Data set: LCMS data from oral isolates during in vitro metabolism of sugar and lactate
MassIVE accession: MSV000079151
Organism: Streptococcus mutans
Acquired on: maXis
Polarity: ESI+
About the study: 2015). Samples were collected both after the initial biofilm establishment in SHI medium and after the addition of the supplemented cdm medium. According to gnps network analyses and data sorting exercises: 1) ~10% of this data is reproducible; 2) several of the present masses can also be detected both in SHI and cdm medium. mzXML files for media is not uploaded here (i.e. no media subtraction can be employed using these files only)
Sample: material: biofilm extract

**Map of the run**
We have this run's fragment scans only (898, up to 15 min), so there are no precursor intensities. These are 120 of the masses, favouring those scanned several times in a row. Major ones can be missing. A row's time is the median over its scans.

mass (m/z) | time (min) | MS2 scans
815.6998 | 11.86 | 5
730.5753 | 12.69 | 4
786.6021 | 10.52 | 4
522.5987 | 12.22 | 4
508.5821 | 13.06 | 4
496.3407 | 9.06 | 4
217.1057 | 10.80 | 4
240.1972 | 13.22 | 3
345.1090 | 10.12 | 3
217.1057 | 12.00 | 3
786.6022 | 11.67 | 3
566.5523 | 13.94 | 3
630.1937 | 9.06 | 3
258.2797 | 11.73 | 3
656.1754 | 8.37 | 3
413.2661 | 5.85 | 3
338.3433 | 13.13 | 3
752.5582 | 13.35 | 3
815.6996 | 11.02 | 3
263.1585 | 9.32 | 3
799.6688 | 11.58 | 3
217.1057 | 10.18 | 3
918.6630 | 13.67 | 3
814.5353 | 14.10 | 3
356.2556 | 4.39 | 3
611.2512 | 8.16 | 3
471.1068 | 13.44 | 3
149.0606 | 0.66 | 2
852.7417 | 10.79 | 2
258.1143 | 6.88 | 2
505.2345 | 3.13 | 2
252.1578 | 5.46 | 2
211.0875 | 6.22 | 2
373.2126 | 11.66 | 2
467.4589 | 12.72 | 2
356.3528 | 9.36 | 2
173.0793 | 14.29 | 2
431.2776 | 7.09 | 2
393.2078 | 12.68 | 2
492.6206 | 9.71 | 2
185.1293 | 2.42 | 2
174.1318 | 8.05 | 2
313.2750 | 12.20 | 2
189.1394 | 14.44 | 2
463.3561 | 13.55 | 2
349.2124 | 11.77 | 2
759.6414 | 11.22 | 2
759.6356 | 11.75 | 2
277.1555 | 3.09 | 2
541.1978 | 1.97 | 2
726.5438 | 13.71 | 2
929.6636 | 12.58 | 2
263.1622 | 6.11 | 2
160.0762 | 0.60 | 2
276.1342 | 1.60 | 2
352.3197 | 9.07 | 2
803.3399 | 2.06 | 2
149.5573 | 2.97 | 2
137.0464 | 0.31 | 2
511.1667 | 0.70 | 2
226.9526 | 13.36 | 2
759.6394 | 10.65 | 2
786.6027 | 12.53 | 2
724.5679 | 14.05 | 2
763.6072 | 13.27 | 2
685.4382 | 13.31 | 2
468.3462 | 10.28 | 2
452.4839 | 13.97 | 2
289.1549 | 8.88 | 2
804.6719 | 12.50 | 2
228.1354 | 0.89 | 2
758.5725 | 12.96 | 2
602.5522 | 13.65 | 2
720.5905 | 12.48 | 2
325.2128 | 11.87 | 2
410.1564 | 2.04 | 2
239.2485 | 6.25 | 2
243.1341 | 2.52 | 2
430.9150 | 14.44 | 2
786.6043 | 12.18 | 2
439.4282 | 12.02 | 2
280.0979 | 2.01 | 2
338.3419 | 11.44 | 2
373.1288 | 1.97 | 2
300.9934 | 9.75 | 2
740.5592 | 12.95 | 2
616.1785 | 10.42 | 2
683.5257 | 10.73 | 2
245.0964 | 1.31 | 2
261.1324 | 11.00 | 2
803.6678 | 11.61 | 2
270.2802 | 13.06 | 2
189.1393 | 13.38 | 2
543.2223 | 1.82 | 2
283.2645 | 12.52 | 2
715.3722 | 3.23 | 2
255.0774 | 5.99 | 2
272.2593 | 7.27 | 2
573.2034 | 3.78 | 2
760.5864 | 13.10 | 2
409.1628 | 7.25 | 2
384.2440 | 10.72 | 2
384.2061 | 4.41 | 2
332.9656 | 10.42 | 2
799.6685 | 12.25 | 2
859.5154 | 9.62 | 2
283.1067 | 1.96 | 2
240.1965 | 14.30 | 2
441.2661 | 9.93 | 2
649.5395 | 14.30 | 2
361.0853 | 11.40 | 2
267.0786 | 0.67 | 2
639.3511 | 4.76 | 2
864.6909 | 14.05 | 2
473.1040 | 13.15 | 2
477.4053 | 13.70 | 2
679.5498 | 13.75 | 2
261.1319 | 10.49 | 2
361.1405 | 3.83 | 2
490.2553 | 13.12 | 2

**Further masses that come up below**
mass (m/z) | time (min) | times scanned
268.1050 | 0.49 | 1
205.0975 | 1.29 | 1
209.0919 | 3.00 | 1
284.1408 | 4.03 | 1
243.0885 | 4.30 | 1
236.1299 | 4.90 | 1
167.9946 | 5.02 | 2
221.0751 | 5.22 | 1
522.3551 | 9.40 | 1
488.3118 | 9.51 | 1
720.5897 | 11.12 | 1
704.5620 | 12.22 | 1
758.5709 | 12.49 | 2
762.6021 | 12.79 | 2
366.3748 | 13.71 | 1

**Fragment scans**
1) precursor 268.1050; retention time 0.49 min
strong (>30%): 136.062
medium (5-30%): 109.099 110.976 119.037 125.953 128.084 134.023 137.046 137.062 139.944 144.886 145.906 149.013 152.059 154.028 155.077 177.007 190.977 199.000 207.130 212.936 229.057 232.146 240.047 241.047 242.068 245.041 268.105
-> [M+H]+ of C10H13N5O4; a weak lead is Adenosine, Nc1ncnc2c1ncn2C1OC(CO)C(O)C1O or something close to it.
Ranked candidates for C10H13N5O4 [M+H]+:
- 10% Adenosine, Nc1ncnc2c1ncn2C1OC(CO)C(O)C1O
- 6% 2-(6-aminopurin-9-yl)-5-methoxyoxolane-3,4-diol, COC1OC(n2cnc3c(N)ncnc32)C(O)C1O
- 84% not listed
Peaks:
- 268.105: precursor
- 137.046: C5H5N4O+
- 136.062: C5H6N5+
- 134.023: C7H4NO2+

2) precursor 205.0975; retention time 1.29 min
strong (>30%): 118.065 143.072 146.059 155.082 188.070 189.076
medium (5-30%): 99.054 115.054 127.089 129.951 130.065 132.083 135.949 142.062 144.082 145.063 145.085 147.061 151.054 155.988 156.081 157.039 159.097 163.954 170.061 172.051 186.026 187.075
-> [M+H]+ of C11H12N2O2, probably Tryptophan, NC(Cc1c[nH]c2ccccc12)C(=O)O.
Ranked candidates for C11H12N2O2 [M+H]+:
- 77% Tryptophan, NC(Cc1c[nH]c2ccccc12)C(=O)O
- 23% not listed
Peaks:
- 188.070: C11H10NO2+
- 170.061: C11H8NO+
- 157.039: C9H5N2O+
- 155.082: C7H11N2O2+
- 146.059: C9H8NO+
- 145.063: C10H9O+
- 130.065: C9H8N+ indolylmethyl (quinolinium)
- 118.065: C8H8N+ from *c1c[nH]c2ccccc12
- 115.054: C9H7+
- 99.054: C4H7N2O+

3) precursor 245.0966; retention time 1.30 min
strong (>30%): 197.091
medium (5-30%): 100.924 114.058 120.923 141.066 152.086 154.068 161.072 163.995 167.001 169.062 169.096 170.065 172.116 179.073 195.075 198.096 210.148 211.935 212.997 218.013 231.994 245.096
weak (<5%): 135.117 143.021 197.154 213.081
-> [M+H]+ of C10H16N2O3S; a weak lead is CSCCC1NC(=O)C2CC(O)CN2C1=O or something close to it. A better scan would help confirm this.
Peaks:
- 245.096: precursor
- 197.091: C9H13N2O3+
- 195.075: C9H11N2O3+
- 179.073: C7H15O3S+
- 170.065: C8H12NOS+
- 169.096: C8H13N2O2+
- 154.068: C8H12NS+
- 141.066: C6H9N2O2+

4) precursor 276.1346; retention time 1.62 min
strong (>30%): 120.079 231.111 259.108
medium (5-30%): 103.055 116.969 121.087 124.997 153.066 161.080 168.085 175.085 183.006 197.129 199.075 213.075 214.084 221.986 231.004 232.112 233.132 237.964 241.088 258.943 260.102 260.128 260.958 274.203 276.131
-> [M+H]+ of C14H17N3O3; a weak lead is Cyclo(S-Phe-S-Gln), NC(=O)CCC1NC(=O)C(Cc2ccccc2)NC1=O or something close to it. Class: Carboxylic acids and derivatives. A better scan would help confirm this.
Peaks:
- 276.131: precursor
- 260.102: C13H14N3O3+
- 259.108: C14H15N2O3+
- 231.111: C13H15N2O2+
- 214.084: C13H12NO2+
- 199.075: C13H11O2+
- 175.085: C10H11N2O+
- 153.066: C7H9N2O2+
- 124.997: C4HN2O3+
- 121.087: C5H13O3+
- 120.079: C8H10N+
- 103.055: C8H7+

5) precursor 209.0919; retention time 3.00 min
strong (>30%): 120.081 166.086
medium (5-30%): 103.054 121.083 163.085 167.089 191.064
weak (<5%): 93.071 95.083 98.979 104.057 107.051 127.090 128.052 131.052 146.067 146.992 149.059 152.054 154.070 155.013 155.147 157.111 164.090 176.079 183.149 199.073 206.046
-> [M+H]+ of C10H12N2O3, probably N-carbamoylphenylalanine, NC(=O)NC(Cc1ccccc1)C(=O)O. Class: Carboxylic acids and derivatives.
Ranked candidates for C10H12N2O3 [M+H]+:
- 71% N-carbamoylphenylalanine, NC(=O)NC(Cc1ccccc1)C(=O)O
- 29% not listed
Peaks:
- 166.086: C9H12NO2+
- 163.085: C9H11N2O+
- 149.059: C9H9O2+ from *C(Cc1ccccc1)C(=O)O
- 120.081: C8H10N+ phenylalanine immonium
- 107.051: C7H7O+
- 103.054: C8H7+

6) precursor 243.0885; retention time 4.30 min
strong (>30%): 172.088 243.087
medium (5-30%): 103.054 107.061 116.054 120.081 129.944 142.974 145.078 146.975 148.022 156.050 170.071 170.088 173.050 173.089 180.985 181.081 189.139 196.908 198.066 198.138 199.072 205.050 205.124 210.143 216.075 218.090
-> [M+H]+ of C12H10N4O2; best candidate, uncertain: lumichrome, Cc1cc2nc3[nH]c(=O)[nH]c(=O)c3nc2cc1C.

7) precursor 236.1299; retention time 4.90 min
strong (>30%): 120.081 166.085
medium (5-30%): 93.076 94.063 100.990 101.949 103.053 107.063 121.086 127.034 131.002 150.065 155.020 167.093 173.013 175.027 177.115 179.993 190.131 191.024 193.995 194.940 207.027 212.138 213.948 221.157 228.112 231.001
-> [M+H]+ of C13H17NO3; a weak lead is Phe-C4:0, CCCC(=O)NC(Cc1ccccc1)C(=O)O or something close to it. Some main peaks are unassigned, so the spectrum may be mixed.

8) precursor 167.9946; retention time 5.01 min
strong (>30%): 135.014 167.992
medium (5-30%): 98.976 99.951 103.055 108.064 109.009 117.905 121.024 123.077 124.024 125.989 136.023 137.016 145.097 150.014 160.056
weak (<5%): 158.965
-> [M+H]+ of C7H5NS2, probably 2-Mercaptobenzothiazole, Sc1nc2ccccc2s1.

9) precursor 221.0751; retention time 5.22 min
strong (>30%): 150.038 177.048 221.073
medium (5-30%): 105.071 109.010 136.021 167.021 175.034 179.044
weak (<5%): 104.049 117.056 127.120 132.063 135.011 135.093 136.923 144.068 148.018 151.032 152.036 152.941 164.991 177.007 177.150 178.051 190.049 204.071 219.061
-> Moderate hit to 2-(4-Morpholinyl)benzothiazole, c1ccc2sc(N3CCOCC3)nc2c1; C11H12N2OS as [M+H]+. The formula is firmer than the structure.
Peaks:
- 221.073: precursor
- 177.048: C9H9N2S+
- 175.034: C9H7N2S+
- 151.032: C7H7N2S+
- 150.038: C8H8NS+
- 136.021: C7H6NS+
- 109.010: C6H5S+

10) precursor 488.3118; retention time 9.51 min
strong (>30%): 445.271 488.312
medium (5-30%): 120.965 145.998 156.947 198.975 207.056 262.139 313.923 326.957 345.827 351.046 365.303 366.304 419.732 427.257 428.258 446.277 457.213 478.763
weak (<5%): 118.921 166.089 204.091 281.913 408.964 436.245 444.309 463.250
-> A weak lead: LPE O-18:1, C23H48NO6P, [M+Na]+.
Peaks:
- 488.312: precursor
- 445.271: C21H43NaO6P+
- 427.257: C21H41NaO5P+
- 365.303: C21H42NaO3+
- 145.998: C2H6NNaO3P+

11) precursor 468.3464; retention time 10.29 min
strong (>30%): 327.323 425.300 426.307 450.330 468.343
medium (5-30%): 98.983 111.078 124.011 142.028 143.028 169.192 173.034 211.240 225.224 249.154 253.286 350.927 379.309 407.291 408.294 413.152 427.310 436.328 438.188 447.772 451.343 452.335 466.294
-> Probably LPE O-18:0, C23H50NO6P, as [M+H]+. A better scan would help confirm this.
Peaks:
- 468.343: precursor
- 450.330: C23H49NO5P+
- 425.300: C21H46O6P+
- 407.291: C21H44O5P+
- 327.323: C21H43O2+
- 253.286: C18H37+
- 211.240: C15H31+
- 173.034: C7H10O3P+
- 111.078: C7H11O+
- 98.983: H4O4P+

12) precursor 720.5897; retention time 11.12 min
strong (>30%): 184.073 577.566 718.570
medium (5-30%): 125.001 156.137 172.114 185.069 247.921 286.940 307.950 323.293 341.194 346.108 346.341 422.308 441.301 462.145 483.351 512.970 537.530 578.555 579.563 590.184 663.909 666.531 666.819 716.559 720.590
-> [M+H]+ of PC O-32:0, C40H82NO7P (rule-based lipid annotation).
Peaks:
- 720.590: precursor
- 441.301: C21H46O7P+
- 323.293: C21H39O2+
- 184.073: C5H15NO4P+
- 172.114: C12H14N+
- 156.137: C9H18NO+

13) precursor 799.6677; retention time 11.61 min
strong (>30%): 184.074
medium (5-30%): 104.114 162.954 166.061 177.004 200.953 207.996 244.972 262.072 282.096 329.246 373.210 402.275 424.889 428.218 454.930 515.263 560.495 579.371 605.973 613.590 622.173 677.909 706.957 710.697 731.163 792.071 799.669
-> SM 41:2;O2, C46H91N2O6P, [M+H]+; sphingomyelin by its class-specific fragments. Only the total of carbons and double bonds is known.
Peaks:
- 799.669: precursor
- 177.004: C4H6N2O4P+
- 166.061: C5H13NO3P+
- 162.954: C2N2O5P+

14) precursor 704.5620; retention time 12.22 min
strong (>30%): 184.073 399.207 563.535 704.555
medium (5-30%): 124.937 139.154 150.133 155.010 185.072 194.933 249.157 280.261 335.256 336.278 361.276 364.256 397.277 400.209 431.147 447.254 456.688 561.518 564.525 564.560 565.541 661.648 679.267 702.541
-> Level 3: PC O-31:1 | C39H78NO7P | [M+H]+.
Peaks:
- 704.555: precursor
- 563.535: C37H71O3+
- 335.256: C21H35O3+
- 280.261: C18H34NO+
- 184.073: C5H15NO4P+
- 155.010: C3H8O5P+

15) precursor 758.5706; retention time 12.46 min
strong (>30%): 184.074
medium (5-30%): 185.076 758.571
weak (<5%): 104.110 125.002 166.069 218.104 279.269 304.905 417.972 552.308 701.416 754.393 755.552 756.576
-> PC 34:2, C42H80NO8P, [M+H]+; phosphatidylcholine by its class-specific fragments.

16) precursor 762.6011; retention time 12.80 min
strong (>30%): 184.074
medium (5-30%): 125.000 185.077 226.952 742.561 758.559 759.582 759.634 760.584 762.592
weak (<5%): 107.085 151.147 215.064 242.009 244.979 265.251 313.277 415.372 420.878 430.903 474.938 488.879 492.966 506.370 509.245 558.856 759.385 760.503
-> PC 34:0, C42H84NO8P, [M+H]+; phosphatidylcholine by its class-specific fragments.
Peaks:
- 762.592: precursor
- 151.147: C11H19+
- 125.000: C2H6O4P+

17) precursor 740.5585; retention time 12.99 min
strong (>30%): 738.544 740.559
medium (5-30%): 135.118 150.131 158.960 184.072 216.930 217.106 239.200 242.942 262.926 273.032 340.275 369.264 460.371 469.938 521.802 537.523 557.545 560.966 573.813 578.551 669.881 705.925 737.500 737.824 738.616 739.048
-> Lipid: PC O-34:4 (C42H78NO7P, [M+H]+). Sum composition; the individual chains are not resolved.
Peaks:
- 740.559: precursor
- 578.551: C37H72NO3+
- 537.523: C35H69O3+
- 239.200: C15H27O2+
- 184.072: C5H15NO4P+
- 135.118: C10H15+

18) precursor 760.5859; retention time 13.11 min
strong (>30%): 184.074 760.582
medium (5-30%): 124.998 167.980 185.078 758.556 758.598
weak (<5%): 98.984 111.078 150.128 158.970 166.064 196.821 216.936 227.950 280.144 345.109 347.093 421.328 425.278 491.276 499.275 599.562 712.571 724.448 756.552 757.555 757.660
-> phosphatidylcholine; PC 34:1; C42H82NO8P; [M+H]+.
Peaks:
- 760.582: precursor
- 124.998: C2H6O4P+

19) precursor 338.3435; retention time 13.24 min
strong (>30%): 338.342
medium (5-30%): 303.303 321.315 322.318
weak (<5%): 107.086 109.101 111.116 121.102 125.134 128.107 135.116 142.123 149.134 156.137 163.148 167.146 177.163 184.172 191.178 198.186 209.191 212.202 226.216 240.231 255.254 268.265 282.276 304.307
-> [M+H]+ of FA 22:1 amide, C22H43NO.
Peaks:
- 338.342: precursor
- 321.315: C22H41O+
- 303.303: C22H39+
- 282.276: C18H36NO+
- 268.265: C17H34NO+
- 240.231: C15H30NO+
- 226.216: C14H28NO+
- 212.202: C13H26NO+
- 209.191: C14H25O+
- 198.186: C12H24NO+
- 177.163: C13H21+
- 163.148: C12H19+
- 156.137: C9H18NO+
- 142.123: C8H16NO+
- 135.116: C10H15+
- 128.107: C7H14NO+
- 121.102: C9H13+
- 111.116: C8H15+
- 109.101: C8H13+
- 107.086: C8H11+

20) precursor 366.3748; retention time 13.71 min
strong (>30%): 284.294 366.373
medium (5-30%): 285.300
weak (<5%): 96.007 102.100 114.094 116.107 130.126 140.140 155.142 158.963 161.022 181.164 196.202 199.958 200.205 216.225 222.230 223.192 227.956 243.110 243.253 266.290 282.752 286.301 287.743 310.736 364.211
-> [M+H]+ of C24H47NO; a weak lead is N-cyclohexyloctadecanamide, CCCCCCCCCCCCCCCCCC(=O)NC1CCCCC1 or something close to it.
Peaks:
- 366.373: precursor
- 284.294: C18H38NO+
- 116.107: C6H14NO+

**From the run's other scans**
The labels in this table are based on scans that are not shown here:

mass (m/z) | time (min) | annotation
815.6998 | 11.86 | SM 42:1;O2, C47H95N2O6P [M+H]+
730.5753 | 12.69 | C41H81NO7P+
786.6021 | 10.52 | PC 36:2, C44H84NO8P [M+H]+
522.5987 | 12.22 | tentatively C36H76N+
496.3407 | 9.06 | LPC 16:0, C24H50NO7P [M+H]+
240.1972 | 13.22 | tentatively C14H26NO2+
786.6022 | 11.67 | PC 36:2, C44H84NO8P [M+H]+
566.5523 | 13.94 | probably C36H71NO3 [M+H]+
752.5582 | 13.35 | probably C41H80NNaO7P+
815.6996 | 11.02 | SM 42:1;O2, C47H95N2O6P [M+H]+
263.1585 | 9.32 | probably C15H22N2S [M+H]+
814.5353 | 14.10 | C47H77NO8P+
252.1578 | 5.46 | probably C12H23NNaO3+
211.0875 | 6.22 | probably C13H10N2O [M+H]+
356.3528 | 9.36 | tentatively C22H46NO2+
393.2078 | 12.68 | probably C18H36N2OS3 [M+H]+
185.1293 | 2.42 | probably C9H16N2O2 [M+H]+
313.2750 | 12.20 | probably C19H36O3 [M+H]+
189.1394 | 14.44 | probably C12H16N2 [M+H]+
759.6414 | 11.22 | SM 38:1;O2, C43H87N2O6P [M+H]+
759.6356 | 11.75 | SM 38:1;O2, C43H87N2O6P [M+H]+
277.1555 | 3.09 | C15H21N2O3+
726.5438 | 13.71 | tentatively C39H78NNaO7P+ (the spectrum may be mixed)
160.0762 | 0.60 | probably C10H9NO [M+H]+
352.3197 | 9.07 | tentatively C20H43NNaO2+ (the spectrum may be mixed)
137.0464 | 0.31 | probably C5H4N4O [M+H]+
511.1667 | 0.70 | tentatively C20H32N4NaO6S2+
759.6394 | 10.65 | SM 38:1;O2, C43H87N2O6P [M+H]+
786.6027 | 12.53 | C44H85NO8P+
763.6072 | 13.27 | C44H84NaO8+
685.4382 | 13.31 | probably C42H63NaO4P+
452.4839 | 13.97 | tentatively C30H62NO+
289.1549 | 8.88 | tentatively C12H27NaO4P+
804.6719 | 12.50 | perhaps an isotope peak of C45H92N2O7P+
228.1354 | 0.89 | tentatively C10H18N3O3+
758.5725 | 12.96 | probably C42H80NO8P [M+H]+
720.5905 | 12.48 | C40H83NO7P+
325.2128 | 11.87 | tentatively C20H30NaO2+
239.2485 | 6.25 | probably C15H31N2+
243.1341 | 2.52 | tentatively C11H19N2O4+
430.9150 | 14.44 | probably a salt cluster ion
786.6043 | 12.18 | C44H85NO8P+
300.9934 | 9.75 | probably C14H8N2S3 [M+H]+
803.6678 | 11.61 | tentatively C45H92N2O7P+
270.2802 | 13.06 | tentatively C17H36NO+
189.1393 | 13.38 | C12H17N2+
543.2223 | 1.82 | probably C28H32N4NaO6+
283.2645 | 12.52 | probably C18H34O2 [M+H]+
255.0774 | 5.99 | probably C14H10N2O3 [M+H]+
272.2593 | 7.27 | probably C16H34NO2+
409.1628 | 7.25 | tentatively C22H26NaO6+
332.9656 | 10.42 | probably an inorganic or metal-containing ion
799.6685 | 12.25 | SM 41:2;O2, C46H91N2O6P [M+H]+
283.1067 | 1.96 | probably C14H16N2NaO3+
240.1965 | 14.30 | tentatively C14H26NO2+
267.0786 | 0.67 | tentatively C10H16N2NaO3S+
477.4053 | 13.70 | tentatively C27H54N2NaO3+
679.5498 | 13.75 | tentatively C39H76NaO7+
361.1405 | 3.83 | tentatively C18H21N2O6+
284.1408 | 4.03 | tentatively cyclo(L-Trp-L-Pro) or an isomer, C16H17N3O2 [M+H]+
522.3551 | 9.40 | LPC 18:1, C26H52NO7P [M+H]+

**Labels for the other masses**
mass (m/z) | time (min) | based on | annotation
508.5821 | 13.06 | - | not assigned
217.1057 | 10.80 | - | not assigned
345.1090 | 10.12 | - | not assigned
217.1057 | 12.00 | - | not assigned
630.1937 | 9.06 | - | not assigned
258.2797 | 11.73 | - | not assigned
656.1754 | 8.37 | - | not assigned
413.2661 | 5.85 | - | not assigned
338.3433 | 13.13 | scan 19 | FA 22:1 amide, C22H43NO [M+H]+, usually a lab contaminant
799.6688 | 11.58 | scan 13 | SM 41:2;O2, C46H91N2O6P [M+H]+
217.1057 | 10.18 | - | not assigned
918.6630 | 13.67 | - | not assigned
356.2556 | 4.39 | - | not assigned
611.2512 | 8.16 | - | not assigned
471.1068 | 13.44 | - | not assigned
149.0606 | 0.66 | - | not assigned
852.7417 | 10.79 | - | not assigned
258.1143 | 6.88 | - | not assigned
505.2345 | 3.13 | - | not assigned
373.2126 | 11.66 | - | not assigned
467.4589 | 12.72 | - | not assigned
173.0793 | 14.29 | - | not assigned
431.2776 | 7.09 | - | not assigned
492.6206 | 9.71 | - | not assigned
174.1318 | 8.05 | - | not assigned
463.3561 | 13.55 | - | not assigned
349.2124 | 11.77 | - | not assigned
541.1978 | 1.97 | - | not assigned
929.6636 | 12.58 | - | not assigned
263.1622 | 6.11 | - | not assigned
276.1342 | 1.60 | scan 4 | tentatively Cyclo(S-Phe-S-Gln) or an isomer, C14H17N3O3 [M+H]+
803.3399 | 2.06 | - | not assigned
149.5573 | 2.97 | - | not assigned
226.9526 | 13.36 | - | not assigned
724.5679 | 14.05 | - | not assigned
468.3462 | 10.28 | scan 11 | likely LPE O-18:0, C23H50NO6P [M+H]+
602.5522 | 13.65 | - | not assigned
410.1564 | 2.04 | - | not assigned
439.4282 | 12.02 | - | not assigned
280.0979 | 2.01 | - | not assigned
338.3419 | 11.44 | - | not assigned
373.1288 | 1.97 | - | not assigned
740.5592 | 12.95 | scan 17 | PC O-34:4, C42H78NO7P [M+H]+
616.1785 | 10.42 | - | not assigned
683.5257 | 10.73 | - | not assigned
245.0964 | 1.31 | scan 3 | tentatively CSCCC1NC(=O)C2CC(O)CN2C1=O or an isomer, C10H16N2O3S [M+H]+
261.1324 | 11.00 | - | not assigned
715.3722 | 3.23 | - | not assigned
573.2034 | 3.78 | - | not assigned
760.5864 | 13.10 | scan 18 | PC 34:1, C42H82NO8P [M+H]+
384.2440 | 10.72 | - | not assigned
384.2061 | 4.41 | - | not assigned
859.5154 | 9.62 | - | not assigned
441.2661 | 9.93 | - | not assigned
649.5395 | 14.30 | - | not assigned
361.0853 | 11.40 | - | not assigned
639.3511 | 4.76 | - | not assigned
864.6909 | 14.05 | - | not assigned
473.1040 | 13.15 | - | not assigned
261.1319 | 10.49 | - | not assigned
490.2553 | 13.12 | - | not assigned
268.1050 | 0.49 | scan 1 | tentatively Adenosine or an isomer, C10H13N5O4 [M+H]+
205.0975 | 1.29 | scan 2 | likely Tryptophan, C11H12N2O2 [M+H]+
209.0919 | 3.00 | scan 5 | likely N-carbamoylphenylalanine, C10H12N2O3 [M+H]+
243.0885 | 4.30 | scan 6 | tentatively lumichrome, C12H10N4O2 [M+H]+
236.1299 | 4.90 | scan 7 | tentatively Phe-C4:0 or an isomer, C13H17NO3 [M+H]+ (the spectrum may be mixed)
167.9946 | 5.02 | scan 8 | likely 2-Mercaptobenzothiazole, C7H5NS2 [M+H]+, usually a lab contaminant
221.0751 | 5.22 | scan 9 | tentatively 2-(4-Morpholinyl)benzothiazole or an isomer, C11H12N2OS [M+H]+, usually a lab contaminant
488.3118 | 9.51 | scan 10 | tentatively LPE O-18:1, C23H48NO6P [M+Na]+
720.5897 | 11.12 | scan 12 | PC O-32:0, C40H82NO7P [M+H]+
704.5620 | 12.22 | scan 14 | PC O-31:1, C39H78NO7P [M+H]+
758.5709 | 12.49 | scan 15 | PC 34:2, C42H80NO8P [M+H]+
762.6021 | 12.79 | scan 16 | PC 34:0, C42H84NO8P [M+H]+
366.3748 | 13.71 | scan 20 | tentatively N-cyclohexyloctadecanamide or an isomer, C24H47NO [M+H]+, usually a lab contaminant

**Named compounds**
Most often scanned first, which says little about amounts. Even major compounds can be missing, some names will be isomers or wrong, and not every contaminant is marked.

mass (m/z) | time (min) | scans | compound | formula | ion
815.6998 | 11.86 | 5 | SM 42:1;O2 | C47H95N2O6P | [M+H]+
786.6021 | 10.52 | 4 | PC 36:2 | C44H84NO8P | [M+H]+
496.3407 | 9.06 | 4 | LPC 16:0 | C24H50NO7P | [M+H]+
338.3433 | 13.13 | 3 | FA 22:1 amide, usually a lab contaminant | C22H43NO | [M+H]+
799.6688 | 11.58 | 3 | SM 41:2;O2 | C46H91N2O6P | [M+H]+
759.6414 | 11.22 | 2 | SM 38:1;O2 | C43H87N2O6P | [M+H]+
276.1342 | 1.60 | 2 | tentatively Cyclo(S-Phe-S-Gln) or an isomer | C14H17N3O3 | [M+H]+
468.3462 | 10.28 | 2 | likely LPE O-18:0 | C23H50NO6P | [M+H]+
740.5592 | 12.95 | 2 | PC O-34:4 | C42H78NO7P | [M+H]+
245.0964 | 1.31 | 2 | tentatively CSCCC1NC(=O)C2CC(O)CN2C1=O or an isomer | C10H16N2O3S | [M+H]+
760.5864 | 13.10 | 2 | PC 34:1 | C42H82NO8P | [M+H]+
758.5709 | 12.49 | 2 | PC 34:2 | C42H80NO8P | [M+H]+
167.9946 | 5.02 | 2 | likely 2-Mercaptobenzothiazole, usually a lab contaminant | C7H5NS2 | [M+H]+
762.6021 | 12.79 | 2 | PC 34:0 | C42H84NO8P | [M+H]+
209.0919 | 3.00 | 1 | likely N-carbamoylphenylalanine | C10H12N2O3 | [M+H]+
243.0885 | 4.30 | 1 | tentatively lumichrome | C12H10N4O2 | [M+H]+
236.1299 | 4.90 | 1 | tentatively Phe-C4:0 or an isomer (the spectrum may be mixed) | C13H17NO3 | [M+H]+
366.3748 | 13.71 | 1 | tentatively N-cyclohexyloctadecanamide or an isomer, usually a lab contaminant | C24H47NO | [M+H]+
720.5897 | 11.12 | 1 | PC O-32:0 | C40H82NO7P | [M+H]+
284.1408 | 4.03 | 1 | tentatively cyclo(L-Trp-L-Pro) or an isomer | C16H17N3O2 | [M+H]+
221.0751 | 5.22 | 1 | tentatively 2-(4-Morpholinyl)benzothiazole or an isomer, usually a lab contaminant | C11H12N2OS | [M+H]+
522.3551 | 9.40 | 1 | LPC 18:1 | C26H52NO7P | [M+H]+
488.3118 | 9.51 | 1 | tentatively LPE O-18:1 | C23H48NO6P | [M+Na]+
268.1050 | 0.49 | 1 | tentatively Adenosine or an isomer | C10H13N5O4 | [M+H]+
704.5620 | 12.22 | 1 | PC O-31:1 | C39H78NO7P | [M+H]+
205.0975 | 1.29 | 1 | likely Tryptophan | C11H12N2O2 | [M+H]+